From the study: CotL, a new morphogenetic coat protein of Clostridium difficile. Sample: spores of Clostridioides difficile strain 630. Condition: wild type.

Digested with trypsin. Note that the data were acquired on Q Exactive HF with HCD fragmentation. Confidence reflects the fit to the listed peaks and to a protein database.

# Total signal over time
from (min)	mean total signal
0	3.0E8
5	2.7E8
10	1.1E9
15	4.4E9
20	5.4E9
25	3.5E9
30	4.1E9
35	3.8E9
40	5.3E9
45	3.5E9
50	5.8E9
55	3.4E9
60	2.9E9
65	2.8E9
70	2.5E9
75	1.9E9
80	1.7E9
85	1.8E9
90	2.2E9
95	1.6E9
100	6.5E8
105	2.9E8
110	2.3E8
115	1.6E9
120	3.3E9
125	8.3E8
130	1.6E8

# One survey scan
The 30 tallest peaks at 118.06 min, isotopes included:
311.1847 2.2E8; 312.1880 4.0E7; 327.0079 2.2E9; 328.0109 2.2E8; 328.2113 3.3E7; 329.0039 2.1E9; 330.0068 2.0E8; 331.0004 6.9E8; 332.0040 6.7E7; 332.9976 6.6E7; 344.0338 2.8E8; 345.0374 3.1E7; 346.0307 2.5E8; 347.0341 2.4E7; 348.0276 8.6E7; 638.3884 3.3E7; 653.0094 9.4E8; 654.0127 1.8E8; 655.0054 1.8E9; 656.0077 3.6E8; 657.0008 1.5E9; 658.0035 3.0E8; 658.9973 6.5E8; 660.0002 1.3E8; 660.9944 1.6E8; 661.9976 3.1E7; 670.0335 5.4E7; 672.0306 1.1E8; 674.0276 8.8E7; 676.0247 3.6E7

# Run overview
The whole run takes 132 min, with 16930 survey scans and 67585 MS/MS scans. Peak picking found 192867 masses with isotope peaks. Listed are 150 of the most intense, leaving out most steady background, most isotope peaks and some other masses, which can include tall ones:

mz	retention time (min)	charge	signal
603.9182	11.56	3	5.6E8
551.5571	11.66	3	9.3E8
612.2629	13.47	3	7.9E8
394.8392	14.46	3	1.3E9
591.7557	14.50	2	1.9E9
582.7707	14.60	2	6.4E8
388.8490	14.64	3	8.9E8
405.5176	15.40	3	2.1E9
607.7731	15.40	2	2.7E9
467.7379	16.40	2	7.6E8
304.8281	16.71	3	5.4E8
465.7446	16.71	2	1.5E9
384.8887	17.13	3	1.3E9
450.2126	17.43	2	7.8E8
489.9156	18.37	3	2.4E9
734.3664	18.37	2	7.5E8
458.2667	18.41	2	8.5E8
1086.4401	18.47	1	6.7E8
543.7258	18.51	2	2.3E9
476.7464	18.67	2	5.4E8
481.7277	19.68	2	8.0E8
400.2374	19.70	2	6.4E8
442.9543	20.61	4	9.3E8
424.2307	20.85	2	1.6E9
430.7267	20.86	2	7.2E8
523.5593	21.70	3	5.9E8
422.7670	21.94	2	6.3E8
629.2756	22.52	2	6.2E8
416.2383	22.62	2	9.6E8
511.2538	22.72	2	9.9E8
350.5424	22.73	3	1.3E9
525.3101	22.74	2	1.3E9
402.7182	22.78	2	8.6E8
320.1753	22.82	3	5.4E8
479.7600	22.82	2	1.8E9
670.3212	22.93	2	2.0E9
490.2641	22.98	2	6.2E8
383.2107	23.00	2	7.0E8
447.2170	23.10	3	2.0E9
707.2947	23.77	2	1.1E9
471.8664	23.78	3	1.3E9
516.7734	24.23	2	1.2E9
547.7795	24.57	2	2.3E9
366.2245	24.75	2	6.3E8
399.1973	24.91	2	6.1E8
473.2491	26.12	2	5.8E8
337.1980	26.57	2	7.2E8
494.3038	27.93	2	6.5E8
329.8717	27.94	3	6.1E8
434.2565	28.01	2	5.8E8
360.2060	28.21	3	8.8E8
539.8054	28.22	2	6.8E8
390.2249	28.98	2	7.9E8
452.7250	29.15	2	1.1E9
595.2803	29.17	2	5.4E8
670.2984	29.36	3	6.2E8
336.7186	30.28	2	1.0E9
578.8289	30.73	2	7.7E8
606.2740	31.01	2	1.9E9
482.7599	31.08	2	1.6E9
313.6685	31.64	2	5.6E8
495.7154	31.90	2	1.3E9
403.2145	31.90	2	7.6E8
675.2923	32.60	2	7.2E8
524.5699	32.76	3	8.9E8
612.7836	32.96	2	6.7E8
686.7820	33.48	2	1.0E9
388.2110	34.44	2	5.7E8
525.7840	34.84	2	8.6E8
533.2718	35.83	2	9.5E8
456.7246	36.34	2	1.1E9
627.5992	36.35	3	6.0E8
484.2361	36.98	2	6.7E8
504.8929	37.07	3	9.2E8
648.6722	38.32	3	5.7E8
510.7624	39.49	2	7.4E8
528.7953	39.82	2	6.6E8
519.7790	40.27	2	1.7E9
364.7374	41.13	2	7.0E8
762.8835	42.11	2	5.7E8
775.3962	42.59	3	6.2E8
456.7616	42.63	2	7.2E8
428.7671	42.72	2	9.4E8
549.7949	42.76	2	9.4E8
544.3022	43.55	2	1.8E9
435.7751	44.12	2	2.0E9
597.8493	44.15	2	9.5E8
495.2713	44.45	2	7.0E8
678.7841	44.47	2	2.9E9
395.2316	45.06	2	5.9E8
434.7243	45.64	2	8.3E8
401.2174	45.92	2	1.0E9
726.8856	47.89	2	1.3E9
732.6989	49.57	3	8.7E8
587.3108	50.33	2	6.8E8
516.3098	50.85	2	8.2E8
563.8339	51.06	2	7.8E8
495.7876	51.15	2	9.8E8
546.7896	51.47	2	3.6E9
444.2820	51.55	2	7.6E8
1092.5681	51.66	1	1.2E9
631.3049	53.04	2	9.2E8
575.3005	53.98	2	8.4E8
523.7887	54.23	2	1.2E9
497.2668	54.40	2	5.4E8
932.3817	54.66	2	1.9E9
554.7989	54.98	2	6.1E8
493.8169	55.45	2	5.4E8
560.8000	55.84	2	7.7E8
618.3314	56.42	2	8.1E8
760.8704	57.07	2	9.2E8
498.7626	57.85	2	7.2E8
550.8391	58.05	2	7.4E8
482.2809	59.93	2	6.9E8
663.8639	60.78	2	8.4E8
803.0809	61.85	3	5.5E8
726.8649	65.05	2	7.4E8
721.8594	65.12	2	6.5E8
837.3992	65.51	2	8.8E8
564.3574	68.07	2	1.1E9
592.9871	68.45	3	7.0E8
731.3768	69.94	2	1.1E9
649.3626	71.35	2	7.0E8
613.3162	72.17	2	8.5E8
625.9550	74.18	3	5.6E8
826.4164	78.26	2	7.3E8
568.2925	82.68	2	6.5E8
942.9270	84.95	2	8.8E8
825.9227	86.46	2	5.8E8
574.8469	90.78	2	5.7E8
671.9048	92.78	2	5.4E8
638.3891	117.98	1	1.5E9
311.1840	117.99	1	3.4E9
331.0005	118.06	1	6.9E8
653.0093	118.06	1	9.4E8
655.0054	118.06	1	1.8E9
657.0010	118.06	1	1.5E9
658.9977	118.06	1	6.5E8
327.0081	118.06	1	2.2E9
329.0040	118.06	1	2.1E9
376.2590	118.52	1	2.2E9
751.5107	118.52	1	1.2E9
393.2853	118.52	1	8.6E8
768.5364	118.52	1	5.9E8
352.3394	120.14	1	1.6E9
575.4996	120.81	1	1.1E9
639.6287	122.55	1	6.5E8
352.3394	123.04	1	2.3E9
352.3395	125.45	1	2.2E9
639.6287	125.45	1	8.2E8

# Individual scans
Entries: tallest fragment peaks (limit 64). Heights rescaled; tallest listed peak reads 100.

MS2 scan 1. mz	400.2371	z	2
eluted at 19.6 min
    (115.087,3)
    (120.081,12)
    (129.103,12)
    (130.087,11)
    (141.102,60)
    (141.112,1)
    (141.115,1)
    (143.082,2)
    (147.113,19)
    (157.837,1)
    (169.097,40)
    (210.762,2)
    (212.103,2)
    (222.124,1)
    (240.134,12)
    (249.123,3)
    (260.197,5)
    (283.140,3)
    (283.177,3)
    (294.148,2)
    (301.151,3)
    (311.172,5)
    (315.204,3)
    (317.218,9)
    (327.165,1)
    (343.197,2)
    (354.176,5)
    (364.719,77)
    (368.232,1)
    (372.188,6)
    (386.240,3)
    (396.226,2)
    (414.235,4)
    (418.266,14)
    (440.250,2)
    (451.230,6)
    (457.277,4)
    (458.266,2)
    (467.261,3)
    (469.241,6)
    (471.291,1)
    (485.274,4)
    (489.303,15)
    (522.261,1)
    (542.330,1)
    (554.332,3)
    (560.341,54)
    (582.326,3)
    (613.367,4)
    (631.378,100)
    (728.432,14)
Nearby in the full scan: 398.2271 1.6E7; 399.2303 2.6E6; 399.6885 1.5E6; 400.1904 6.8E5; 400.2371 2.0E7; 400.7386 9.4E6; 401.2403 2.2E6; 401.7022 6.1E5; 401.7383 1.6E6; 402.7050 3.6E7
Likeliest peptide: APAAATGIK, probability 0.99
From: Ferredoxin/flavodoxin oxidoreductase,beta subunit (CD630_01170, Q18CK7)
Annotation:
    (115.087,3) <internal AA-28>
    (120.081,12) <n/a>
    (129.103,12) <y1-18>
    (130.087,11) <y1-17>
    (141.102,60) <a2>
    (141.112,1) <n/a>
    (141.115,1) <n/a>
    (143.082,2) <internal AA>
    (147.113,19) <y1>
    (157.837,1) <n/a>
    (169.097,40) <b2>
    (210.762,2) <n/a>
    (212.103,2) <n/a>
    (222.124,1) <b3-18>
    (240.134,12) <b3>
    (249.123,3) <n/a>
    (260.197,5) <y2>
    (283.140,3) <n/a>
    (283.177,3) <a4>
    (294.148,2) <n/a>
    (301.151,3) <internal AATG>
    (311.172,5) <b4>
    (315.204,3) <n/a>
    (317.218,9) <y3>
    (327.165,1) <n/a>
    (343.197,2) <internal ATGI>
    (354.176,5) <n/a>
    (364.719,77) <y8(2+)>
    (368.232,1) <n/a>
    (372.188,6) <n/a>
    (386.240,3) <n/a>
    (396.226,2) <n/a>
    (414.235,4) <n/a>
    (418.266,14) <y4>
    (440.250,2) <n/a>
    (451.230,6) <n/a>
    (457.277,4) <n/a>
    (458.266,2) <n/a>
    (467.261,3) <n/a>
    (469.241,6) <internal PAAATG>
    (471.291,1) <y5-18>
    (485.274,4) <n/a>
    (489.303,15) <y5>
    (522.261,1) <n/a>
    (542.330,1) <y6-18>
    (554.332,3) <n/a>
    (560.341,54) <y6>
    (582.326,3) <n/a>
    (613.367,4) <y7-18>
    (631.378,100) <y7>
    (728.432,14) <y8>

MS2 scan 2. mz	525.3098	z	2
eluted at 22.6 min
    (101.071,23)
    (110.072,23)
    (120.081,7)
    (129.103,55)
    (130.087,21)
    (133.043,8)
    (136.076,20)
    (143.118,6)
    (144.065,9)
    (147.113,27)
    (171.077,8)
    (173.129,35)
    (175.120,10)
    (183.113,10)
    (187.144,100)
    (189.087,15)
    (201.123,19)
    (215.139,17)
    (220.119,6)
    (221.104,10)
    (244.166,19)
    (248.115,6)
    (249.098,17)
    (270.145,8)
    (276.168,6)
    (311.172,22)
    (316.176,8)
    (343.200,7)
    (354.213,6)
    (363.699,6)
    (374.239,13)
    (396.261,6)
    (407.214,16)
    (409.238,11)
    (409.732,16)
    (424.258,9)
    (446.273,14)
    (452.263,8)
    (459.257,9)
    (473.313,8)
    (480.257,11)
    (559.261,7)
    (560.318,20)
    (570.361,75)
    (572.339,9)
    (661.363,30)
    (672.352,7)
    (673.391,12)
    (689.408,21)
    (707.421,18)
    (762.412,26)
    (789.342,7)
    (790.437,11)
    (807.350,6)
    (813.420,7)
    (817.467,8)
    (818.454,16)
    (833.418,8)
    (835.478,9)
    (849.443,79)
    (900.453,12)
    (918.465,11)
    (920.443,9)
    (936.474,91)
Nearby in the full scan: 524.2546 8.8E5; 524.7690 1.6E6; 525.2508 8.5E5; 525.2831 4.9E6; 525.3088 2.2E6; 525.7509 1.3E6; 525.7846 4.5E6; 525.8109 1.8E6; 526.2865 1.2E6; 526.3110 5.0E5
Likeliest peptide: TIQHPVNIK, probability 0.99
From: Spore coat protein, manganese catalase (cotD, Q181Y5)
Annotation:
    (101.071,23) <Imm-Q>
    (110.072,23) <Imm-H>
    (120.081,7) <n/a>
    (129.103,55) <y1-18>
    (130.087,21) <y1-17>
    (133.043,8) <n/a>
    (136.076,20) <n/a>
    (143.118,6) <n/a>
    (144.065,9) <n/a>
    (147.113,27) <y1>
    (171.077,8) <n/a>
    (173.129,35) <n/a>
    (175.120,10) <n/a>
    (183.113,10) <n/a>
    (187.144,100) <a2>
    (189.087,15) <n/a>
    (201.123,19) <n/a>
    (215.139,17) <b2>
    (220.119,6) <n/a>
    (221.104,10) <n/a>
    (244.166,19) <n/a>
    (248.115,6) <n/a>
    (249.098,17) <n/a>
    (270.145,8) <n/a>
    (276.168,6) <n/a>
    (311.172,22) <internal PVN>
    (316.176,8) <n/a>
    (343.200,7) <b3>
    (354.213,6) <y6(2+)>
    (363.699,6) <n/a>
    (374.239,13) <y3>
    (396.261,6) <n/a>
    (407.214,16) <n/a>
    (409.238,11) <n/a>
    (409.732,16) <y7-17(2+)>
    (424.258,9) <internal PVNI>
    (446.273,14) <n/a>
    (452.263,8) <b8(2+)>
    (459.257,9) <n/a>
    (473.313,8) <y4>
    (480.257,11) <b4>
    (559.261,7) <n/a>
    (560.318,20) <n/a>
    (570.361,75) <y5>
    (572.339,9) <n/a>
    (661.363,30) <n/a>
    (672.352,7) <n/a>
    (673.391,12) <n/a>
    (689.408,21) <n/a>
    (707.421,18) <y6>
    (762.412,26) <n/a>
    (789.342,7) <n/a>
    (790.437,11) <n/a>
    (807.350,6) <n/a>
    (813.420,7) <n/a>
    (817.467,8) <n/a>
    (818.454,16) <y7-17>
    (833.418,8) <n/a>
    (835.478,9) <y7>
    (849.443,79) <n/a>
    (900.453,12) <n/a>
    (918.465,11) <n/a>
    (920.443,9) <n/a>
    (936.474,91) <n/a>

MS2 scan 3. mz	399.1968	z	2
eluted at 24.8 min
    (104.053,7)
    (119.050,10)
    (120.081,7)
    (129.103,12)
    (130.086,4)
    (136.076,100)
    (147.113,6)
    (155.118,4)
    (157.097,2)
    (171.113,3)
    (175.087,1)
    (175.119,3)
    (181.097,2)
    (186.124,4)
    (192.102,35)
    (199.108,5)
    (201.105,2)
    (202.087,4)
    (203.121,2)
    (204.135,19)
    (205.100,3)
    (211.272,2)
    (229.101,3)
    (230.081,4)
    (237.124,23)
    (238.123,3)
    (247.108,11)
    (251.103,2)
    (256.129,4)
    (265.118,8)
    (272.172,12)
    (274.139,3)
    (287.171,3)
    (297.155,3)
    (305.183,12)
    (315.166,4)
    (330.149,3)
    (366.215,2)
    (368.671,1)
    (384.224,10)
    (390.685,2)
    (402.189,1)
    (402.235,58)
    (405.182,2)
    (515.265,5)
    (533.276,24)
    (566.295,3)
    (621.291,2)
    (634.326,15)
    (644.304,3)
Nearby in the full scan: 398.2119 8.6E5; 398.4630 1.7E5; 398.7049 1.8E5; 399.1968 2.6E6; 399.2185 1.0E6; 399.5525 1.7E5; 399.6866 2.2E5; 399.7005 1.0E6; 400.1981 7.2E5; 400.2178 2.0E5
Likeliest peptide: YTMPTGK, probability 0.99
From: Spore-coat protein, manganese catalase (cotCB, Q189E4)
Annotation:
    (104.053,7) <Imm-M>
    (119.050,10) <n/a>
    (120.081,7) <n/a>
    (129.103,12) <y1-18>
    (130.086,4) <y1-17>
    (136.076,100) <Imm-Y>
    (147.113,6) <y1>
    (155.118,4) <n/a>
    (157.097,2) <n/a>
    (171.113,3) <internal PT-28>
    (175.087,1) <n/a>
    (175.119,3) <n/a>
    (181.097,2) <internal PT-18>
    (186.124,4) <y2-18>
    (192.102,35) <n/a>
    (199.108,5) <internal PT>
    (201.105,2) <internal MP-28>
    (202.087,4) <n/a>
    (203.121,2) <n/a>
    (204.135,19) <y2>
    (205.100,3) <n/a>
    (211.272,2) <n/a>
    (229.101,3) <internal MP>
    (230.081,4) <n/a>
    (237.124,23) <a2>
    (238.123,3) <n/a>
    (247.108,11) <b2-18>
    (251.103,2) <n/a>
    (256.129,4) <internal PTG>
    (265.118,8) <b2>
    (272.172,12) <n/a>
    (274.139,3) <n/a>
    (287.171,3) <y3-18>
    (297.155,3) <n/a>
    (305.183,12) <y3>
    (315.166,4) <n/a>
    (330.149,3) <internal TMP>
    (366.215,2) <n/a>
    (368.671,1) <n/a>
    (384.224,10) <y4-18>
    (390.685,2) <precursor-17(2+)>
    (402.189,1) <n/a>
    (402.235,58) <y4>
    (405.182,2) <n/a>
    (515.265,5) <y5-18>
    (533.276,24) <y5>
    (566.295,3) <n/a>
    (621.291,2) <n/a>
    (634.326,15) <y6>
    (644.304,3) <n/a>

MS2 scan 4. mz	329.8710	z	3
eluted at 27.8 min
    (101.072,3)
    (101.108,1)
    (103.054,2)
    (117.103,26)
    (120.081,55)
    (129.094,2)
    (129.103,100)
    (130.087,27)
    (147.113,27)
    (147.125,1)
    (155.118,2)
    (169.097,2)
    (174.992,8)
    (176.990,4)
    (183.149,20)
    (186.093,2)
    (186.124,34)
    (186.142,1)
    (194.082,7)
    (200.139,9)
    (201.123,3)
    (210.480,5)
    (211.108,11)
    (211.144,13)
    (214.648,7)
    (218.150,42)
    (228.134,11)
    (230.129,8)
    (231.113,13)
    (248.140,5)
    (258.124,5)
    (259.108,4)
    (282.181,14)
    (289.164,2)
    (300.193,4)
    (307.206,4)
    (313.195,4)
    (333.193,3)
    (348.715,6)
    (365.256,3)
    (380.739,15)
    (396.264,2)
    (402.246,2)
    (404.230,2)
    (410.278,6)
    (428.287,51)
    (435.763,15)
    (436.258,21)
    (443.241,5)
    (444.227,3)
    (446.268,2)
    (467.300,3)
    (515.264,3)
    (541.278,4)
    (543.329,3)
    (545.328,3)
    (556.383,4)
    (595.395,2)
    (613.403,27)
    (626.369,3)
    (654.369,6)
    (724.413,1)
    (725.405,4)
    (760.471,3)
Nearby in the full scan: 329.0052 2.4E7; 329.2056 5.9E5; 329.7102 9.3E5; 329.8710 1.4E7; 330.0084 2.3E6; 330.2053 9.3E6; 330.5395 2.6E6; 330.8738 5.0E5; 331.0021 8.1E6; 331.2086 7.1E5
Likeliest peptide: VQFGKPIAK, probability 0.99
From: Acyl-CoA dehydrogenase, short-chain specific (acdB, Q188I5)
Annotation:
    (101.072,3) <Imm-Q>
    (101.108,1) <Imm-K>
    (103.054,2) <n/a>
    (117.103,26) <n/a>
    (120.081,55) <Imm-F>
    (129.094,2) <n/a>
    (129.103,100) <y1-18>
    (130.087,27) <y1-17>
    (147.113,27) <y1>
    (147.125,1) <n/a>
    (155.118,2) <n/a>
    (169.097,2) <n/a>
    (174.992,8) <n/a>
    (176.990,4) <n/a>
    (183.149,20) <internal PI-28>
    (186.093,2) <n/a>
    (186.124,34) <internal GK>
    (186.142,1) <n/a>
    (194.082,7) <n/a>
    (200.139,9) <a2>
    (201.123,3) <y2-17>
    (210.480,5) <n/a>
    (211.108,11) <b2-17>
    (211.144,13) <internal PI>
    (214.648,7) <y4(2+)>
    (218.150,42) <y2>
    (228.134,11) <b2>
    (230.129,8) <n/a>
    (231.113,13) <n/a>
    (248.140,5) <n/a>
    (258.124,5) <n/a>
    (259.108,4) <n/a>
    (282.181,14) <internal PIA>
    (289.164,2) <n/a>
    (300.193,4) <n/a>
    (307.206,4) <y6(2+)>
    (313.195,4) <n/a>
    (333.193,3) <internal FGK>
    (348.715,6) <n/a>
    (365.256,3) <n/a>
    (380.739,15) <y7(2+)>
    (396.264,2) <n/a>
    (402.246,2) <n/a>
    (404.230,2) <n/a>
    (410.278,6) <y4-18>
    (428.287,51) <y4>
    (435.763,15) <n/a>
    (436.258,21) <y8-17(2+)>
    (443.241,5) <n/a>
    (444.227,3) <n/a>
    (446.268,2) <n/a>
    (467.300,3) <n/a>
    (515.264,3) <n/a>
    (541.278,4) <n/a>
    (543.329,3) <n/a>
    (545.328,3) <n/a>
    (556.383,4) <y5>
    (595.395,2) <n/a>
    (613.403,27) <y6>
    (626.369,3) <n/a>
    (654.369,6) <n/a>
    (724.413,1) <n/a>
    (725.405,4) <n/a>
    (760.471,3) <y7>

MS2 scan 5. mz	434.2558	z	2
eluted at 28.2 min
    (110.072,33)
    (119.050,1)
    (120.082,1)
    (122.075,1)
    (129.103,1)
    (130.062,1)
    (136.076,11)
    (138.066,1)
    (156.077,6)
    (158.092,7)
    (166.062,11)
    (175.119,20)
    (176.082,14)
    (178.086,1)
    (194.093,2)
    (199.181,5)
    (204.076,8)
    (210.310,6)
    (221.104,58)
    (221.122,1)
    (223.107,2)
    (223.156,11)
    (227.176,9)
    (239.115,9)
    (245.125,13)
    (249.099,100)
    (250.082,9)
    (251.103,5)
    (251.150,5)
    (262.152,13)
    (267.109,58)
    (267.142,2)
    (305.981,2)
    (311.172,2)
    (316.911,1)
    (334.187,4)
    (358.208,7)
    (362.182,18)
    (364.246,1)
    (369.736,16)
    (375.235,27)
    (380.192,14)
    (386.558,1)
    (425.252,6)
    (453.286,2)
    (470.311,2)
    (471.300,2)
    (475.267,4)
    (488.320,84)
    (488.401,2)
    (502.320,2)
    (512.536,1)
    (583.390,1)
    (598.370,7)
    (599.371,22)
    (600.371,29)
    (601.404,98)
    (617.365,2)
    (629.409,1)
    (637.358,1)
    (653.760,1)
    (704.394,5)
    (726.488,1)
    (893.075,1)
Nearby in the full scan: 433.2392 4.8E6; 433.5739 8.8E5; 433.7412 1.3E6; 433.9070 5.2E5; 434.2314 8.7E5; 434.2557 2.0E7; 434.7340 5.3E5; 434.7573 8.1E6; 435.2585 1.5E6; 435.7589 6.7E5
Likeliest peptide: EHILLSR, probability 0.99
From: Elongation factor Tu (tuf1, Q18CE4)
Annotation:
    (110.072,33) <Imm-H>
    (119.050,1) <n/a>
    (120.082,1) <n/a>
    (122.075,1) <n/a>
    (129.103,1) <n/a>
    (130.062,1) <n/a>
    (136.076,11) <n/a>
    (138.066,1) <n/a>
    (156.077,6) <n/a>
    (158.092,7) <y1-17>
    (166.062,11) <n/a>
    (175.119,20) <y1>
    (176.082,14) <n/a>
    (178.086,1) <n/a>
    (194.093,2) <n/a>
    (199.181,5) <internal IL-28>
    (204.076,8) <n/a>
    (210.310,6) <n/a>
    (221.104,58) <n/a>
    (221.122,1) <n/a>
    (223.107,2) <n/a>
    (223.156,11) <internal HI-28>
    (227.176,9) <internal IL>
    (239.115,9) <a2>
    (245.125,13) <y2-17>
    (249.099,100) <b2-18>
    (250.082,9) <n/a>
    (251.103,5) <n/a>
    (251.150,5) <internal HI>
    (262.152,13) <y2>
    (267.109,58) <b2>
    (267.142,2) <n/a>
    (305.981,2) <n/a>
    (311.172,2) <n/a>
    (316.911,1) <n/a>
    (334.187,4) <n/a>
    (358.208,7) <y3-17>
    (362.182,18) <b3-18>
    (364.246,1) <n/a>
    (369.736,16) <y6(2+)>
    (375.235,27) <y3>
    (380.192,14) <b3>
    (386.558,1) <n/a>
    (425.252,6) <precursor-18(2+)>
    (453.286,2) <n/a>
    (470.311,2) <y4-18>
    (471.300,2) <n/a>
    (475.267,4) <b4-18>
    (488.320,84) <y4>
    (488.401,2) <n/a>
    (502.320,2) <n/a>
    (512.536,1) <n/a>
    (583.390,1) <y5-18>
    (598.370,7) <n/a>
    (599.371,22) <n/a>
    (600.371,29) <n/a>
    (601.404,98) <y5>
    (617.365,2) <n/a>
    (629.409,1) <n/a>
    (637.358,1) <n/a>
    (653.760,1) <n/a>
    (704.394,5) <n/a>
    (726.488,1) <n/a>
    (893.075,1) <n/a>

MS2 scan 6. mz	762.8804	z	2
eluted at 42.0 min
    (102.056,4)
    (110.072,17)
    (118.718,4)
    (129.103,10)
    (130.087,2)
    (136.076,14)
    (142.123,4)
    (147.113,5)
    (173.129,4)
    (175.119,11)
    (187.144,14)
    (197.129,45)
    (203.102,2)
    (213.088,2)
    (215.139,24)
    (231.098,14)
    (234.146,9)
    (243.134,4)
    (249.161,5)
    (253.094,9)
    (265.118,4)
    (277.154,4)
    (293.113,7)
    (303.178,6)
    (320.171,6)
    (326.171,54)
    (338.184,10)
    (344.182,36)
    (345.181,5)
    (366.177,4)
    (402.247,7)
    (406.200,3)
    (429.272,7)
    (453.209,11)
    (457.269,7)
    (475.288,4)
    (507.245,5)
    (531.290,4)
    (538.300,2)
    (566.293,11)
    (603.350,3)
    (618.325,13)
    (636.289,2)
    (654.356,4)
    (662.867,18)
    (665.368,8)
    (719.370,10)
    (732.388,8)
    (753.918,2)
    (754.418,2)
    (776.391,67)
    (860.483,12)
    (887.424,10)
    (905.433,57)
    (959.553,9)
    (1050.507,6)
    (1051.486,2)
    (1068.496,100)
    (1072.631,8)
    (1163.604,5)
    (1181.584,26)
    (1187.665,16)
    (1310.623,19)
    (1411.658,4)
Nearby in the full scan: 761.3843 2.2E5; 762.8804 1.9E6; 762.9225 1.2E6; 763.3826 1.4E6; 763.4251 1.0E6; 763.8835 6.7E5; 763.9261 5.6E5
Likeliest peptide: ITEIYEGTSEVQR, probability 0.99
From: Butyryl-CoA dehydrogenase (bcd2, Q18AQ1)
Annotation:
    (102.056,4) <Imm-E>
    (110.072,17) <n/a>
    (118.718,4) <n/a>
    (129.103,10) <n/a>
    (130.087,2) <n/a>
    (136.076,14) <Imm-Y>
    (142.123,4) <n/a>
    (147.113,5) <n/a>
    (173.129,4) <n/a>
    (175.119,11) <y1>
    (187.144,14) <a2>
    (197.129,45) <b2-18>
    (203.102,2) <internal TE-28>
    (213.088,2) <internal TE-18>
    (215.139,24) <b2>
    (231.098,14) <internal TE>
    (234.146,9) <n/a>
    (243.134,4) <internal EI>
    (249.161,5) <internal IY-28>
    (253.094,9) <n/a>
    (265.118,4) <internal YE-28>
    (277.154,4) <internal IY>
    (293.113,7) <internal YE>
    (303.178,6) <y2>
    (320.171,6) <n/a>
    (326.171,54) <b3-18>
    (338.184,10) <n/a>
    (344.182,36) <b3>
    (345.181,5) <n/a>
    (366.177,4) <n/a>
    (402.247,7) <y3>
    (406.200,3) <internal EIY>
    (429.272,7) <a4>
    (453.209,11) <n/a>
    (457.269,7) <b4>
    (475.288,4) <n/a>
    (507.245,5) <internal TEIY>
    (531.290,4) <y4>
    (538.300,2) <n/a>
    (566.293,11) <n/a>
    (603.350,3) <n/a>
    (618.325,13) <y5>
    (636.289,2) <n/a>
    (654.356,4) <n/a>
    (662.867,18) <n/a>
    (665.368,8) <n/a>
    (719.370,10) <y6>
    (732.388,8) <n/a>
    (753.918,2) <n/a>
    (754.418,2) <n/a>
    (776.391,67) <y7>
    (860.483,12) <n/a>
    (887.424,10) <y8-18>
    (905.433,57) <y8>
    (959.553,9) <n/a>
    (1050.507,6) <n/a>
    (1051.486,2) <n/a>
    (1068.496,100) <y9>
    (1072.631,8) <n/a>
    (1163.604,5) <n/a>
    (1181.584,26) <y10>
    (1187.665,16) <n/a>
    (1310.623,19) <y11>
    (1411.658,4) <n/a>
Likely interfering peptide: SLHDLVKEQLQSK (2+, m/z 762.92): 147.113 y1, 234.146 y2, 338.184 b3, 453.209 b4, 475.288 y4, 566.293 b5, 603.350 y5, 665.368 b6, 732.388 y6, 860.483 y7, 959.553 y8, 1072.631 y9, 1187.665 y10

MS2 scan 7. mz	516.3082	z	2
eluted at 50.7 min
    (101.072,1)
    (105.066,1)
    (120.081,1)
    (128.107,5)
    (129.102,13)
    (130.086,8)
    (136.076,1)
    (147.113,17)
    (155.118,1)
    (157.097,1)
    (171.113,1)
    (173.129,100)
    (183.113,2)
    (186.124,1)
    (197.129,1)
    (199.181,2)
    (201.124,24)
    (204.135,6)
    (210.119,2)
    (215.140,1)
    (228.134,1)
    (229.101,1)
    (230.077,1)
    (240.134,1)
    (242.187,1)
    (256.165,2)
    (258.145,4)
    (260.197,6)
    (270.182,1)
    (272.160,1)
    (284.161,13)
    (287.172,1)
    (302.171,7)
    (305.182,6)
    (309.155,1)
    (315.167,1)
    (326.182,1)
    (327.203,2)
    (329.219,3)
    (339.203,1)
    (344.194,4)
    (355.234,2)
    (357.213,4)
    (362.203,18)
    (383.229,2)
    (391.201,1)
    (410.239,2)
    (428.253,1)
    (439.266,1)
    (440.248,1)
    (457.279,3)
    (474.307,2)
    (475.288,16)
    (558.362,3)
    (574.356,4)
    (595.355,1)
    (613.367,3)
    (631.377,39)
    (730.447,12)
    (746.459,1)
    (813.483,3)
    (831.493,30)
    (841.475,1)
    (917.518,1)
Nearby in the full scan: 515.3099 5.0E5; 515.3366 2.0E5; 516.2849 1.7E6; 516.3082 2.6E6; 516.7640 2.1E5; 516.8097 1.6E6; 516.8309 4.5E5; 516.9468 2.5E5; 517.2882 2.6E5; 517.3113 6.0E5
Likeliest peptide: SITVGVIGTGK, probability 0.99
From: D-2-hydroxyacid dehydrogenase (NAD(+)) (ldhA, Q5U922)
Annotation:
    (101.072,1) <n/a>
    (105.066,1) <n/a>
    (120.081,1) <n/a>
    (128.107,5) <n/a>
    (129.102,13) <y1-18>
    (130.086,8) <y1-17>
    (136.076,1) <n/a>
    (147.113,17) <y1>
    (155.118,1) <n/a>
    (157.097,1) <internal VG>
    (171.113,1) <internal IG>
    (173.129,100) <a2>
    (183.113,2) <b2-18>
    (186.124,1) <y2-18>
    (197.129,1) <internal IT-18>
    (199.181,2) <n/a>
    (201.124,24) <b2>
    (204.135,6) <y2>
    (210.119,2) <n/a>
    (215.140,1) <internal IT>
    (228.134,1) <n/a>
    (229.101,1) <n/a>
    (230.077,1) <n/a>
    (240.134,1) <internal TVG-18>
    (242.187,1) <n/a>
    (256.165,2) <internal VGV>
    (258.145,4) <internal TVG>
    (260.197,6) <n/a>
    (270.182,1) <internal GVI>
    (272.160,1) <internal IGT>
    (284.161,13) <b3-18>
    (287.172,1) <y3-18>
    (302.171,7) <b3>
    (305.182,6) <y3>
    (309.155,1) <n/a>
    (315.167,1) <n/a>
    (326.182,1) <n/a>
    (327.203,2) <internal GVIG>
    (329.219,3) <n/a>
    (339.203,1) <n/a>
    (344.194,4) <y4-18>
    (355.234,2) <n/a>
    (357.213,4) <y8-17(2+)>
    (362.203,18) <y4>
    (383.229,2) <b4-18>
    (391.201,1) <n/a>
    (410.239,2) <n/a>
    (428.253,1) <n/a>
    (439.266,1) <n/a>
    (440.248,1) <b5-18>
    (457.279,3) <y5-18>
    (474.307,2) <n/a>
    (475.288,16) <y5>
    (558.362,3) <n/a>
    (574.356,4) <y6>
    (595.355,1) <n/a>
    (613.367,3) <y7-18>
    (631.377,39) <y7>
    (730.447,12) <y8>
    (746.459,1) <n/a>
    (813.483,3) <y9-18>
    (831.493,30) <y9>
    (841.475,1) <n/a>
    (917.518,1) <n/a>

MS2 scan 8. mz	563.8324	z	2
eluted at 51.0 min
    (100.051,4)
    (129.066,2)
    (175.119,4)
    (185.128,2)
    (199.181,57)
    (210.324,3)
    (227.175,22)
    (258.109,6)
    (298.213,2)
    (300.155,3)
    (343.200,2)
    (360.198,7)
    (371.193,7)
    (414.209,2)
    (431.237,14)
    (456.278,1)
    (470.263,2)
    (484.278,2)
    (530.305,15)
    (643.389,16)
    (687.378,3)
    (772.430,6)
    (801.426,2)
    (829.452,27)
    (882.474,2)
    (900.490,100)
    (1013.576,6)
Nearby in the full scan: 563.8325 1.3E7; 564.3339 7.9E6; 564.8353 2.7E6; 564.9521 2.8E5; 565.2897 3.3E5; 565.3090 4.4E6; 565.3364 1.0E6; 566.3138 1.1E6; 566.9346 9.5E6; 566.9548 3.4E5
Likeliest peptide: IIAGELVAGGAR, probability 0.99
From: Ferredoxin/flavodoxin oxidoreductase,alpha subunit (CD630_01160, Q18CK8)
Annotation:
    (100.051,4) <n/a>
    (129.066,2) <internal AG>
    (175.119,4) <y1>
    (185.128,2) <internal IA>
    (199.181,57) <a2>
    (210.324,3) <n/a>
    (227.175,22) <b2>
    (258.109,6) <internal AGE>
    (298.213,2) <b3>
    (300.155,3) <internal GEL>
    (343.200,2) <n/a>
    (360.198,7) <y4>
    (371.193,7) <internal IAGE>
    (414.209,2) <y5-17>
    (431.237,14) <y5>
    (456.278,1) <a5>
    (470.263,2) <n/a>
    (484.278,2) <b5>
    (530.305,15) <y6>
    (643.389,16) <y7>
    (687.378,3) <n/a>
    (772.430,6) <y8>
    (801.426,2) <n/a>
    (829.452,27) <y9>
    (882.474,2) <y10-18>
    (900.490,100) <y10>
    (1013.576,6) <y11>

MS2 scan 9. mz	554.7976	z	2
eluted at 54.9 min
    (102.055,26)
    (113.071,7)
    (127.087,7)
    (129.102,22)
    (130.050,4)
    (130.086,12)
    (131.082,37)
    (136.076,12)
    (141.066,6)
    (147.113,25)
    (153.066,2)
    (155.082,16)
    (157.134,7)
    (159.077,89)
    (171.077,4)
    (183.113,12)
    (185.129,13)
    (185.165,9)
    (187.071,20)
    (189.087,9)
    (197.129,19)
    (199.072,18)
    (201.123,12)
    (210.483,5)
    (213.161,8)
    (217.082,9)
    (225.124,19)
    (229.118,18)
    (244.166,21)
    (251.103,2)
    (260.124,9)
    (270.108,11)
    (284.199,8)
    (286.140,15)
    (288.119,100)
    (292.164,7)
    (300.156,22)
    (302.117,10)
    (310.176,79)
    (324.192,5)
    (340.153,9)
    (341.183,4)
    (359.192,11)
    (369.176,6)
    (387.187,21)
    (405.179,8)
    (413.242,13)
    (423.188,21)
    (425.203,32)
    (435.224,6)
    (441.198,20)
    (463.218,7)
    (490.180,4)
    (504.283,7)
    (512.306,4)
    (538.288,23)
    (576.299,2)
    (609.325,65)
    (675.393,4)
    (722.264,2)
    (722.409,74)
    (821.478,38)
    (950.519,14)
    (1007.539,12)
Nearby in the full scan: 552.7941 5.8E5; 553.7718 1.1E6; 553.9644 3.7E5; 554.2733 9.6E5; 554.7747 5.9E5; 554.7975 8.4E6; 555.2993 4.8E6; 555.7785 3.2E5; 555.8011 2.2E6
Likeliest peptide: TGEVIALDYK, probability 0.99
From: Alpha-subunit of electron transfer flavoprotein (etfA1, Q188I8)
Annotation:
    (102.055,26) <Imm-E>
    (113.071,7) <n/a>
    (127.087,7) <n/a>
    (129.102,22) <y1-18>
    (130.050,4) <n/a>
    (130.086,12) <y1-17>
    (131.082,37) <a2>
    (136.076,12) <Imm-Y>
    (141.066,6) <b2-18>
    (147.113,25) <y1>
    (153.066,2) <n/a>
    (155.082,16) <n/a>
    (157.134,7) <internal IA-28>
    (159.077,89) <b2>
    (171.077,4) <n/a>
    (183.113,12) <n/a>
    (185.129,13) <internal IA>
    (185.165,9) <internal VI-28>
    (187.071,20) <internal GE>
    (189.087,9) <n/a>
    (197.129,19) <n/a>
    (199.072,18) <n/a>
    (201.123,12) <internal EV-28>
    (210.483,5) <n/a>
    (213.161,8) <internal VI>
    (217.082,9) <n/a>
    (225.124,19) <n/a>
    (229.118,18) <internal EV>
    (244.166,21) <n/a>
    (251.103,2) <n/a>
    (260.124,9) <a3>
    (270.108,11) <b3-18>
    (284.199,8) <internal VIA>
    (286.140,15) <internal GEV>
    (288.119,100) <b3>
    (292.164,7) <y2-18>
    (300.156,22) <internal ALD>
    (302.117,10) <n/a>
    (310.176,79) <y2>
    (324.192,5) <n/a>
    (340.153,9) <n/a>
    (341.183,4) <n/a>
    (359.192,11) <a4>
    (369.176,6) <b4-18>
    (387.187,21) <b4>
    (405.179,8) <n/a>
    (413.242,13) <internal EVIA>
    (423.188,21) <n/a>
    (425.203,32) <y3>
    (435.224,6) <n/a>
    (441.198,20) <n/a>
    (463.218,7) <internal ALDY>
    (490.180,4) <n/a>
    (504.283,7) <n/a>
    (512.306,4) <n/a>
    (538.288,23) <y4>
    (576.299,2) <n/a>
    (609.325,65) <y5>
    (675.393,4) <n/a>
    (722.264,2) <n/a>
    (722.409,74) <y6>
    (821.478,38) <y7>
    (950.519,14) <y8>
    (1007.539,12) <y9>

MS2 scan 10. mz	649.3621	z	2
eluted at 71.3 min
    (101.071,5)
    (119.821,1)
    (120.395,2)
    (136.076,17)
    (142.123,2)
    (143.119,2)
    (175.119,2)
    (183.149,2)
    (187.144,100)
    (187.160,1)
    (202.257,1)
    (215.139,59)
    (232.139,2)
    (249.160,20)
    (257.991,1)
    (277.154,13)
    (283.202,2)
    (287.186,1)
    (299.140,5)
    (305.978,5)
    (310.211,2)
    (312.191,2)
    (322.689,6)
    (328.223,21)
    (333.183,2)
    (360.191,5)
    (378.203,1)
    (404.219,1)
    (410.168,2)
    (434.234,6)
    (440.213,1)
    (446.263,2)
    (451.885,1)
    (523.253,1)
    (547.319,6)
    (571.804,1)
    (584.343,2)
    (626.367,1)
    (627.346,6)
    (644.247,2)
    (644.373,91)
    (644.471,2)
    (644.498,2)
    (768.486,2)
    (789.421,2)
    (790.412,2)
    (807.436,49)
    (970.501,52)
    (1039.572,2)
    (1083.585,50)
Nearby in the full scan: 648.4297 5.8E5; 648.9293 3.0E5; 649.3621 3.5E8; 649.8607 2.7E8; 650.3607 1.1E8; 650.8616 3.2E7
Likeliest peptide: TILYYPLTTGR, probability 0.99
From: Peroxiredoxin (cotE, Q18BV5)
Annotation:
    (101.071,5) <n/a>
    (119.821,1) <n/a>
    (120.395,2) <n/a>
    (136.076,17) <Imm-Y>
    (142.123,2) <n/a>
    (143.119,2) <n/a>
    (175.119,2) <y1>
    (183.149,2) <n/a>
    (187.144,100) <a2>
    (187.160,1) <n/a>
    (202.257,1) <n/a>
    (215.139,59) <b2>
    (232.139,2) <y2>
    (249.160,20) <internal LY-28>
    (257.991,1) <n/a>
    (277.154,13) <internal LY>
    (283.202,2) <n/a>
    (287.186,1) <n/a>
    (299.140,5) <n/a>
    (305.978,5) <n/a>
    (310.211,2) <b3-18>
    (312.191,2) <internal PLT>
    (322.689,6) <y6(2+)>
    (328.223,21) <b3>
    (333.183,2) <y3>
    (360.191,5) <n/a>
    (378.203,1) <n/a>
    (404.219,1) <y7(2+)>
    (410.168,2) <n/a>
    (434.234,6) <y4>
    (440.213,1) <n/a>
    (446.263,2) <n/a>
    (451.885,1) <n/a>
    (523.253,1) <n/a>
    (547.319,6) <y5>
    (571.804,1) <n/a>
    (584.343,2) <n/a>
    (626.367,1) <y6-18>
    (627.346,6) <y6-17>
    (644.247,2) <n/a>
    (644.373,91) <y6>
    (644.471,2) <n/a>
    (644.498,2) <n/a>
    (768.486,2) <n/a>
    (789.421,2) <y7-18>
    (790.412,2) <y7-17>
    (807.436,49) <y7>
    (970.501,52) <y8>
    (1039.572,2) <n/a>
    (1083.585,50) <y9>

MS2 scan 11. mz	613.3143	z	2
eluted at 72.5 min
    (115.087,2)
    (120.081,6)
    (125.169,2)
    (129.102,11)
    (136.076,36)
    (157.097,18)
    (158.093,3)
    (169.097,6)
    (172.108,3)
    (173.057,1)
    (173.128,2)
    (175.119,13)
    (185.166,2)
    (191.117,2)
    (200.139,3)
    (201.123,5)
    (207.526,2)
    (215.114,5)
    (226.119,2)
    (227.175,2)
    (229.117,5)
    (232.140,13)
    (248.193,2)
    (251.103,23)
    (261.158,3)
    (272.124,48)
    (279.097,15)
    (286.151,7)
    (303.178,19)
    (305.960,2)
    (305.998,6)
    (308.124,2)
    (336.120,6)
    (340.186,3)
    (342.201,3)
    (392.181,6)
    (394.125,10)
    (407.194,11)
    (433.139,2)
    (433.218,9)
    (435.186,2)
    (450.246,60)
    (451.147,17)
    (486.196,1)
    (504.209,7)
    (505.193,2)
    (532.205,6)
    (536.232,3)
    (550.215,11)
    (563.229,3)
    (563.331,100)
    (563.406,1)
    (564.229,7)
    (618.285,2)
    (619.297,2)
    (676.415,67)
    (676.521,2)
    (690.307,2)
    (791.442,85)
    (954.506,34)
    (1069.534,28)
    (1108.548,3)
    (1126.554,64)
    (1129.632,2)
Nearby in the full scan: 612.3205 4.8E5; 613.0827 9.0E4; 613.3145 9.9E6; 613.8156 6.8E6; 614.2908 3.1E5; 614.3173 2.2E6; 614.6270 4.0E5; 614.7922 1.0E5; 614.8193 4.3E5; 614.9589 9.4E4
Likeliest peptide: VGDYDIIFAGR, probability 0.99
From: Electron transfer flavoprotein small subunit (etfB1, Q188I4)
Annotation:
    (115.087,2) <n/a>
    (120.081,6) <Imm-F>
    (125.169,2) <n/a>
    (129.102,11) <a2>
    (136.076,36) <Imm-Y>
    (157.097,18) <b2>
    (158.093,3) <y1-17>
    (169.097,6) <n/a>
    (172.108,3) <n/a>
    (173.057,1) <internal GD>
    (173.128,2) <n/a>
    (175.119,13) <y1>
    (185.166,2) <n/a>
    (191.117,2) <n/a>
    (200.139,3) <n/a>
    (201.123,5) <internal DI-28>
    (207.526,2) <n/a>
    (215.114,5) <y2-17>
    (226.119,2) <n/a>
    (227.175,2) <internal II>
    (229.117,5) <internal DI>
    (232.140,13) <y2>
    (248.193,2) <n/a>
    (251.103,23) <internal DY-28>
    (261.158,3) <internal IF>
    (272.124,48) <b3>
    (279.097,15) <internal DY>
    (286.151,7) <y3-17>
    (303.178,19) <y3>
    (305.960,2) <n/a>
    (305.998,6) <n/a>
    (308.124,2) <n/a>
    (336.120,6) <internal GDY>
    (340.186,3) <n/a>
    (342.201,3) <internal DII>
    (392.181,6) <internal YDI>
    (394.125,10) <internal DYD>
    (407.194,11) <a4>
    (433.139,2) <n/a>
    (433.218,9) <y4-17>
    (435.186,2) <b4>
    (450.246,60) <y4>
    (451.147,17) <internal GDYD>
    (486.196,1) <n/a>
    (504.209,7) <n/a>
    (505.193,2) <n/a>
    (532.205,6) <b5-18>
    (536.232,3) <n/a>
    (550.215,11) <b5>
    (563.229,3) <n/a>
    (563.331,100) <y5>
    (563.406,1) <n/a>
    (564.229,7) <n/a>
    (618.285,2) <n/a>
    (619.297,2) <n/a>
    (676.415,67) <y6>
    (676.521,2) <n/a>
    (690.307,2) <n/a>
    (791.442,85) <y7>
    (954.506,34) <y8>
    (1069.534,28) <y9>
    (1108.548,3) <y10-18>
    (1126.554,64) <y10>
    (1129.632,2) <n/a>

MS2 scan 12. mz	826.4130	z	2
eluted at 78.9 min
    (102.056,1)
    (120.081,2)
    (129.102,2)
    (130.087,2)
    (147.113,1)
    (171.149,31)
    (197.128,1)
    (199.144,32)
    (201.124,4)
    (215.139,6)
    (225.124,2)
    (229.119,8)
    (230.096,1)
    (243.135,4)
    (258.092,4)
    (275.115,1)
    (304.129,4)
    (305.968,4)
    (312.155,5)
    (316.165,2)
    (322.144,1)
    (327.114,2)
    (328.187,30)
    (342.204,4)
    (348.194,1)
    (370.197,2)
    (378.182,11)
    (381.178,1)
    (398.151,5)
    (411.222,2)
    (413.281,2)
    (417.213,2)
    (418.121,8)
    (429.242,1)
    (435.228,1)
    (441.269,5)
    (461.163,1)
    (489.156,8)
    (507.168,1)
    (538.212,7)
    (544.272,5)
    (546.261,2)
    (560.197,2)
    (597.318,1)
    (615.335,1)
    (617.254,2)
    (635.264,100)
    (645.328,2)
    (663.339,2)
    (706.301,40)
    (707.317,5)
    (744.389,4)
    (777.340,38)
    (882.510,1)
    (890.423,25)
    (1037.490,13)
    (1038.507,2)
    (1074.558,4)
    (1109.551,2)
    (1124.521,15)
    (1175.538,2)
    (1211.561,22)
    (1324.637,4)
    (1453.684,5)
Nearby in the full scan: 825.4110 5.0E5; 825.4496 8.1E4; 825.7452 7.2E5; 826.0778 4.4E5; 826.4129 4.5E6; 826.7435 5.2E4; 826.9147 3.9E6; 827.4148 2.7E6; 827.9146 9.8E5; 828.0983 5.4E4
Likeliest peptide: VVELSSFIAAPC[+57.0215]C[+57.0215]AK, probability 0.99
From: (R)-2-hydroxy-4-methylpentanoate CoA-transferase (hadA, Q5U921)
Annotation:
    (102.056,1) <Imm-E>
    (120.081,2) <Imm-F>
    (129.102,2) <y1-18>
    (130.087,2) <y1-17>
    (147.113,1) <y1>
    (171.149,31) <a2>
    (197.128,1) <n/a>
    (199.144,32) <b2>
    (201.124,4) <y2-17>
    (215.139,6) <internal EL-28>
    (225.124,2) <internal EL-18>
    (229.119,8) <internal VE>
    (230.096,1) <internal PC[+57.0215]-28>
    (243.135,4) <internal EL>
    (258.092,4) <internal PC[+57.0215]>
    (275.115,1) <n/a>
    (304.129,4) <n/a>
    (305.968,4) <n/a>
    (312.155,5) <n/a>
    (316.165,2) <n/a>
    (322.144,1) <n/a>
    (327.114,2) <n/a>
    (328.187,30) <b3>
    (342.204,4) <internal VEL>
    (348.194,1) <internal SFI>
    (370.197,2) <n/a>
    (378.182,11) <y3>
    (381.178,1) <n/a>
    (398.151,5) <n/a>
    (411.222,2) <n/a>
    (413.281,2) <n/a>
    (417.213,2) <n/a>
    (418.121,8) <internal PC[+57.0215]C[+57.0215]>
    (429.242,1) <n/a>
    (435.228,1) <n/a>
    (441.269,5) <b4>
    (461.163,1) <n/a>
    (489.156,8) <internal APC[+57.0215]C[+57.0215]>
    (507.168,1) <n/a>
    (538.212,7) <y4>
    (544.272,5) <n/a>
    (546.261,2) <n/a>
    (560.197,2) <n/a>
    (597.318,1) <n/a>
    (615.335,1) <b6>
    (617.254,2) <n/a>
    (635.264,100) <y5>
    (645.328,2) <n/a>
    (663.339,2) <n/a>
    (706.301,40) <y6>
    (707.317,5) <n/a>
    (744.389,4) <b7-18>
    (777.340,38) <y7>
    (882.510,1) <n/a>
    (890.423,25) <y8>
    (1037.490,13) <y9>
    (1038.507,2) <n/a>
    (1074.558,4) <n/a>
    (1109.551,2) <n/a>
    (1124.521,15) <y10>
    (1175.538,2) <n/a>
    (1211.561,22) <y11>
    (1324.637,4) <y12>
    (1453.684,5) <y13>

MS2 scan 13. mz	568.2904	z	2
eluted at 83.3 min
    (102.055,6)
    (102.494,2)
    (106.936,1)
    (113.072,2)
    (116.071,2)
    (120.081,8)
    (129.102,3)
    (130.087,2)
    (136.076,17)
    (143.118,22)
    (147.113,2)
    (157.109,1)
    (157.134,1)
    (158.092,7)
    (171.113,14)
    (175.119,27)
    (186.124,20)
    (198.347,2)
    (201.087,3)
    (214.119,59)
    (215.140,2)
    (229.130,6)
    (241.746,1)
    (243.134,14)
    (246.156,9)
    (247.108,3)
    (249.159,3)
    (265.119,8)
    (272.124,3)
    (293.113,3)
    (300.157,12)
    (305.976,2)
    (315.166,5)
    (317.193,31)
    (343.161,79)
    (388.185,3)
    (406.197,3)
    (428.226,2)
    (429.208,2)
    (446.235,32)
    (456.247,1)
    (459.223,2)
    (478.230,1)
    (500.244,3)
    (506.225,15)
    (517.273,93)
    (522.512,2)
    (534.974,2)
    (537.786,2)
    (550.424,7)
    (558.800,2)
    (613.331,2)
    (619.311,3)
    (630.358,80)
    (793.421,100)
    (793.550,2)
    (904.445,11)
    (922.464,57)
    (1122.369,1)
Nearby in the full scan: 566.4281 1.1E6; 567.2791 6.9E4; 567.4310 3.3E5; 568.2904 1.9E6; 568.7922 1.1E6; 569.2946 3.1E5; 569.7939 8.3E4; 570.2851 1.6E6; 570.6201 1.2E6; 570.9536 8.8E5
Likeliest peptide: [+43.0058]-GIEYLAEAAR, probability 0.90
From: Uncharacterized protein (CD630_15810, Q186D6)
Annotation:
    (102.055,6) <Imm-E>
    (102.494,2) <n/a>
    (106.936,1) <n/a>
    (113.072,2) <n/a>
    (116.071,2) <n/a>
    (120.081,8) <n/a>
    (129.102,3) <n/a>
    (130.087,2) <n/a>
    (136.076,17) <Imm-Y>
    (143.118,22) <n/a>
    (147.113,2) <n/a>
    (157.109,1) <y1-18>
    (157.134,1) <n/a>
    (158.092,7) <y1-17>
    (171.113,14) <n/a>
    (175.119,27) <y1>
    (186.124,20) <a2>
    (198.347,2) <n/a>
    (201.087,3) <internal AE>
    (214.119,59) <b2>
    (215.140,2) <internal IE-28>
    (229.130,6) <y2-17>
    (241.746,1) <n/a>
    (243.134,14) <internal IE>
    (246.156,9) <y2>
    (247.108,3) <n/a>
    (249.159,3) <n/a>
    (265.119,8) <internal EY-28>
    (272.124,3) <internal AEA>
    (293.113,3) <internal EY>
    (300.157,12) <n/a>
    (305.976,2) <n/a>
    (315.166,5) <a3>
    (317.193,31) <y3>
    (343.161,79) <b3>
    (388.185,3) <internal IEY-18>
    (406.197,3) <internal IEY>
    (428.226,2) <y4-18>
    (429.208,2) <y4-17>
    (446.235,32) <y4>
    (456.247,1) <n/a>
    (459.223,2) <n/a>
    (478.230,1) <a4>
    (500.244,3) <y5-17>
    (506.225,15) <b4>
    (517.273,93) <y5>
    (522.512,2) <n/a>
    (534.974,2) <n/a>
    (537.786,2) <n/a>
    (550.424,7) <n/a>
    (558.800,2) <n/a>
    (613.331,2) <y6-17>
    (619.311,3) <b5>
    (630.358,80) <y6>
    (793.421,100) <y7>
    (793.550,2) <n/a>
    (904.445,11) <y8-18>
    (922.464,57) <y8>
    (1122.369,1) <n/a>

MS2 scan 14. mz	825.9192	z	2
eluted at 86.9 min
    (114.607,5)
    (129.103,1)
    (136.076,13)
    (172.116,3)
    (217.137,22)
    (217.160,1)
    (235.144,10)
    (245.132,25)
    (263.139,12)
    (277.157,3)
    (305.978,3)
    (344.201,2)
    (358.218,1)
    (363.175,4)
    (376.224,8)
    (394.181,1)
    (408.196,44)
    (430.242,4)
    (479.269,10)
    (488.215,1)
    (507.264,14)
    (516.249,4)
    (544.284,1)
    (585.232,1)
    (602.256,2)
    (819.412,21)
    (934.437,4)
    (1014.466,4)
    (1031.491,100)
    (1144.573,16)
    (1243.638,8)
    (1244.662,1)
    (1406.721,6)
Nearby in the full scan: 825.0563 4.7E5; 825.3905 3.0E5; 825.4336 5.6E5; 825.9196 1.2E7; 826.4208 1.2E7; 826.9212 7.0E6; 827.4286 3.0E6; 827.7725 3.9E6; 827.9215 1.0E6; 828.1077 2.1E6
Likeliest peptide: MIYVIPDFQNPTGR, probability 0.99
From: Aminotransferase (CD630_36640, Q181R8)
Annotation:
    (114.607,5) <n/a>
    (129.103,1) <n/a>
    (136.076,13) <Imm-Y>
    (172.116,3) <n/a>
    (217.137,22) <a2>
    (217.160,1) <n/a>
    (235.144,10) <internal YV-28>
    (245.132,25) <b2>
    (263.139,12) <internal YV>
    (277.157,3) <internal IY>
    (305.978,3) <n/a>
    (344.201,2) <n/a>
    (358.218,1) <n/a>
    (363.175,4) <n/a>
    (376.224,8) <internal IYV>
    (394.181,1) <n/a>
    (408.196,44) <b3>
    (430.242,4) <y4>
    (479.269,10) <a4>
    (488.215,1) <internal PDFQ>
    (507.264,14) <b4>
    (516.249,4) <y9(2+)>
    (544.284,1) <y5>
    (585.232,1) <n/a>
    (602.256,2) <internal PDFQN>
    (819.412,21) <y7>
    (934.437,4) <y8>
    (1014.466,4) <y9-17>
    (1031.491,100) <y9>
    (1144.573,16) <y10>
    (1243.638,8) <y11>
    (1244.662,1) <n/a>
    (1406.721,6) <n/a>

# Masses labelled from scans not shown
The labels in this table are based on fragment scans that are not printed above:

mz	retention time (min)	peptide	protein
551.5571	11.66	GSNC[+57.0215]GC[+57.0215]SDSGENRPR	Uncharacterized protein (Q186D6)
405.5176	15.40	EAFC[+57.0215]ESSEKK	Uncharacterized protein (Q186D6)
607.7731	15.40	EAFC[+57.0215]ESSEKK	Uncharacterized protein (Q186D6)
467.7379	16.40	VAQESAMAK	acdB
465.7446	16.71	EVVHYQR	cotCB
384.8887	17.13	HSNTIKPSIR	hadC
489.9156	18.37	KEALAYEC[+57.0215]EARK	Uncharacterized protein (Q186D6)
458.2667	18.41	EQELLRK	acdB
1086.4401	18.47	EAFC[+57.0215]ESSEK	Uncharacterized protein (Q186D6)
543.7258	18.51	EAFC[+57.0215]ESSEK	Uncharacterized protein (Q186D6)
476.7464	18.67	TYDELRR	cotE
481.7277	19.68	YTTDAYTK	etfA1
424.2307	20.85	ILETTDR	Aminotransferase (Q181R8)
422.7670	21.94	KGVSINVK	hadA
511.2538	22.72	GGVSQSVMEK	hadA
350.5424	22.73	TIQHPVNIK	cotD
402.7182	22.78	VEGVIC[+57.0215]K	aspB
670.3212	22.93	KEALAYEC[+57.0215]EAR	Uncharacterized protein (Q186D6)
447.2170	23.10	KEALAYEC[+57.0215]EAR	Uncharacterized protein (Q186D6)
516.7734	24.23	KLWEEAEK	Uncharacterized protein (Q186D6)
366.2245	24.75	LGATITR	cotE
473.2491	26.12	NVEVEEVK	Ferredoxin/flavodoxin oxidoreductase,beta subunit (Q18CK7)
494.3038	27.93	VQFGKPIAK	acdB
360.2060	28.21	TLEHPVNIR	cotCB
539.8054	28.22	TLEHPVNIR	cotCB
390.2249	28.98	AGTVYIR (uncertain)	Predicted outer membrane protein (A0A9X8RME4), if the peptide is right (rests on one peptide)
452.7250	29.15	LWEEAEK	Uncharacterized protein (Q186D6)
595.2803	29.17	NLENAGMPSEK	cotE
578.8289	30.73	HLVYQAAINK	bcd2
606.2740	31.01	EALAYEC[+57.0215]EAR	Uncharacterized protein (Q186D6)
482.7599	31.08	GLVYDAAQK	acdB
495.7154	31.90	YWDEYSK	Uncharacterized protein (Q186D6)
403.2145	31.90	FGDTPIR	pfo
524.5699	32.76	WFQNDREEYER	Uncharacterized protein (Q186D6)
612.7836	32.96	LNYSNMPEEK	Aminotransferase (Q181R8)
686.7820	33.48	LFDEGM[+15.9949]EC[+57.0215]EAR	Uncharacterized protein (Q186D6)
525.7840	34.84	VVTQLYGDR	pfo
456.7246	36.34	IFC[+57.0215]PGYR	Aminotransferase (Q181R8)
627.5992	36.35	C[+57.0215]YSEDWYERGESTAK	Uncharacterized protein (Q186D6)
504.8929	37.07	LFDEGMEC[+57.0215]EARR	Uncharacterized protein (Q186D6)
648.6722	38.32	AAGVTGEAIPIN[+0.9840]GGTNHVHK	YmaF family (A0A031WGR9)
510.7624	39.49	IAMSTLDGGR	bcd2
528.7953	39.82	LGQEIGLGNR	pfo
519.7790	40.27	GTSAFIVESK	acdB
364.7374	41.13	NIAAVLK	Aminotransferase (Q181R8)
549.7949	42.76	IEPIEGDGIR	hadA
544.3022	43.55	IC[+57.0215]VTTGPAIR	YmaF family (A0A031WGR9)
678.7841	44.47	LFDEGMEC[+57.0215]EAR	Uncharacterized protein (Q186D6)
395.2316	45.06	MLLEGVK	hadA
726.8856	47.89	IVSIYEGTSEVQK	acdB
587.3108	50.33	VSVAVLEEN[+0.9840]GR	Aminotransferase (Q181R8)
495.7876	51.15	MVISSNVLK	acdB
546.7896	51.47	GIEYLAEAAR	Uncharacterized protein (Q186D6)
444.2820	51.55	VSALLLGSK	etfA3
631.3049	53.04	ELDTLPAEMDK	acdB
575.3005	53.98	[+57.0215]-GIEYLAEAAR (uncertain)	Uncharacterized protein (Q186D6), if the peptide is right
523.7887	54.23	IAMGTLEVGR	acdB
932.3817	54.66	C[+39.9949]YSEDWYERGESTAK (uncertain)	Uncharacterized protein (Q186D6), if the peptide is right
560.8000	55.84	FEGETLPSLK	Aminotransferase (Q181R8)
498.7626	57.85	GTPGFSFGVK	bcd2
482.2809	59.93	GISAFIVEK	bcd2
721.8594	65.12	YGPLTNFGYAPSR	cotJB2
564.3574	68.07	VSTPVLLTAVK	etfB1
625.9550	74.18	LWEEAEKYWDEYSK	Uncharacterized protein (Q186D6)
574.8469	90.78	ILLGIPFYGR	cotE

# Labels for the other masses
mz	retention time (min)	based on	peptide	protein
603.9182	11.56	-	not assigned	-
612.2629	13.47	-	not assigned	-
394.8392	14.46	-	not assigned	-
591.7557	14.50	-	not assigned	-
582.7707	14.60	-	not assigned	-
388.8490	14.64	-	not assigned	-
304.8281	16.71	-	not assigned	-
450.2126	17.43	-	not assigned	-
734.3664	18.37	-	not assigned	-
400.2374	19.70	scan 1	APAAATGIK	Ferredoxin/flavodoxin oxidoreductase,beta subunit (Q18CK7)
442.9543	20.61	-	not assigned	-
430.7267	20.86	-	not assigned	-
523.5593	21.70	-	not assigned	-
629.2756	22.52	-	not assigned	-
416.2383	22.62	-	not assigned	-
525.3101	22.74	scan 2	TIQHPVNIK	cotD
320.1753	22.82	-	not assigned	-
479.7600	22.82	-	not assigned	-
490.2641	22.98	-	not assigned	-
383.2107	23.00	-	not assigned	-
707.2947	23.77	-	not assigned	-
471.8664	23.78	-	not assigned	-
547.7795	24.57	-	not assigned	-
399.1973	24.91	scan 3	YTMPTGK	cotCB
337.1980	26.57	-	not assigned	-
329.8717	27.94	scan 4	VQFGKPIAK	acdB
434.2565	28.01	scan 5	EHILLSR	tuf1
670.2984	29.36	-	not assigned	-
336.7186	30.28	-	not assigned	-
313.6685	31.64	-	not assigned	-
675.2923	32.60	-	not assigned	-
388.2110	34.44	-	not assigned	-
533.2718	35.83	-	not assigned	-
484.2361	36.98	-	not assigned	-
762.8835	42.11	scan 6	ITEIYEGTSEVQR	bcd2
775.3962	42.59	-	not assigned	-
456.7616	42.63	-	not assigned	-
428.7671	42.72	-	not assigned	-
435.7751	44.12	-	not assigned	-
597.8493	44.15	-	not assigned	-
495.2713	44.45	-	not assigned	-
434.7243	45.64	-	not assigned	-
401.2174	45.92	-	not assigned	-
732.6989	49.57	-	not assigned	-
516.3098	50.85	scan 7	SITVGVIGTGK	ldhA
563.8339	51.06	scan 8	IIAGELVAGGAR	Ferredoxin/flavodoxin oxidoreductase,alpha subunit (Q18CK8)
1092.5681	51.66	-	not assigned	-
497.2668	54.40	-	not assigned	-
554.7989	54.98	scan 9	TGEVIALDYK	etfA1
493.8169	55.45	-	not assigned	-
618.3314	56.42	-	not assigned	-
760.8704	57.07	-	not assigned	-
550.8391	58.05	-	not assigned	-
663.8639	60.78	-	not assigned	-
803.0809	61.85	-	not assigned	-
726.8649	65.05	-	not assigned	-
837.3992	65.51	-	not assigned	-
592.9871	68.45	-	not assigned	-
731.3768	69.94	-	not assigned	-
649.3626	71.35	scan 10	TILYYPLTTGR	cotE
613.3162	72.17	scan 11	VGDYDIIFAGR	etfB1
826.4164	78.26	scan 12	VVELSSFIAAPC[+57.0215]C[+57.0215]AK	hadA
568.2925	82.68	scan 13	[+43.0058]-GIEYLAEAAR	Uncharacterized protein (Q186D6)
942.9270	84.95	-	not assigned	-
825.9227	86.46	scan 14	MIYVIPDFQNPTGR	Aminotransferase (Q181R8)
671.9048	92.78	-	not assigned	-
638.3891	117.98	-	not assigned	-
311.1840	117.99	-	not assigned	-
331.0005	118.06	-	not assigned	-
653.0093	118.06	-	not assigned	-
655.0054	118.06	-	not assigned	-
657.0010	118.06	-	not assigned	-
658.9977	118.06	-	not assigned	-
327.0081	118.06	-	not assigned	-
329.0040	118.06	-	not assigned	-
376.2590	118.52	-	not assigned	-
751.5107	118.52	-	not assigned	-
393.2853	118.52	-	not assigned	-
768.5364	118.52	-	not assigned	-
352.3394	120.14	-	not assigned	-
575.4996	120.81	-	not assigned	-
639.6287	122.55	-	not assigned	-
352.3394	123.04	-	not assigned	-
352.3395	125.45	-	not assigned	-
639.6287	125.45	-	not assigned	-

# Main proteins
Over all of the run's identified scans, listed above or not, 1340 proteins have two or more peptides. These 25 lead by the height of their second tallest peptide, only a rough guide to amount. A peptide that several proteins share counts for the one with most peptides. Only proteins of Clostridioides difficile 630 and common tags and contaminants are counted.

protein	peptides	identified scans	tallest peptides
Uncharacterized protein (CD630_15810, Q186D6)	74	431	3.6E9 2.9E9 2.7E9
Acyl-CoA dehydrogenase, short-chain specific (acdB, Q188I5)	80	325	1.7E9 1.6E9 1.3E9
Aminotransferase (CD630_36640, Q181R8)	84	314	1.6E9 1.1E9 7.7E8
(R)-2-hydroxy-4-methylpentanoate CoA-transferase (hadA, Q5U921)	67	205	9.9E8 9.4E8 7.3E8
Spore-coat protein, manganese catalase (cotCB, Q189E4)	18	59	1.5E9 8.8E8 6.1E8
Electron transfer flavoprotein small subunit (etfB1, Q188I4)	49	158	1.1E9 8.5E8 5.0E8
Pyruvate:ferredoxin oxidoreductase (pfo, Q183B6)	135	446	8.6E8 7.6E8 6.6E8
Butyryl-CoA dehydrogenase (bcd2, Q18AQ1)	47	161	7.7E8 7.4E8 7.2E8
Peroxiredoxin (cotE, Q18BV5)	82	234	7.0E8 6.3E8 5.7E8
Alpha-subunit of electron transfer flavoprotein (etfA1, Q188I8)	47	159	8.0E8 6.1E8 5.1E8
Elongation factor Tu (tuf1, Q18CE4)	54	136	6.0E8 5.8E8 4.7E8
Ferredoxin/flavodoxin oxidoreductase,beta subunit (CD630_01170, Q18CK7)	32	90	6.4E8 5.8E8 5.3E8
YmaF family (BN1095_1300077, A0A031WGR9)	28	158	1.8E9 5.7E8 3.8E8
Aminotransferase (aspB, Q18BK6)	65	168	8.6E8 5.4E8 5.1E8
(R)-2-hydroxyisocaproyl-CoA dehydratase alpha subunit (hadB, Q5U924)	47	140	5.4E8 5.1E8 4.2E8
Electron transfer flavoprotein subunit alpha (etfA3, Q18AQ5)	50	132	7.6E8 4.8E8 4.4E8
(R)-2-hydroxyisocaproyl-CoA dehydratase beta subunit (hadC, Q5U923)	52	157	1.3E9 4.7E8 3.5E8
D-2-hydroxyacid dehydrogenase (NAD(+)) (ldhA, Q5U922)	34	107	8.2E8 4.7E8 4.3E8
Spore coat protein CotA (cotA, Q186G8)	28	67	4.3E8 3.9E8 3.8E8
Rubrerythrin (rbr, Q18A24)	20	53	5.0E8 3.9E8 2.9E8
Ferredoxin/flavodoxin oxidoreductase,alpha subunit (CD630_01160, Q18CK8)	29	102	7.8E8 3.3E8 2.4E8
Elongation factor G (EF-G) (fusA1, Q18CA6)	47	93	3.6E8 3.0E8 1.6E8
Spore coat protein (sipL, Q181G7)	69	171	3.5E8 2.9E8 2.8E8
Ferredoxin--NADP(+) reductase subunit alpha (CD630_15360, Q18C55)	40	136	4.2E8 2.8E8 2.6E8
Spore coat protein, manganese catalase (cotD, Q181Y5)	20	84	1.3E9 2.7E8 1.7E8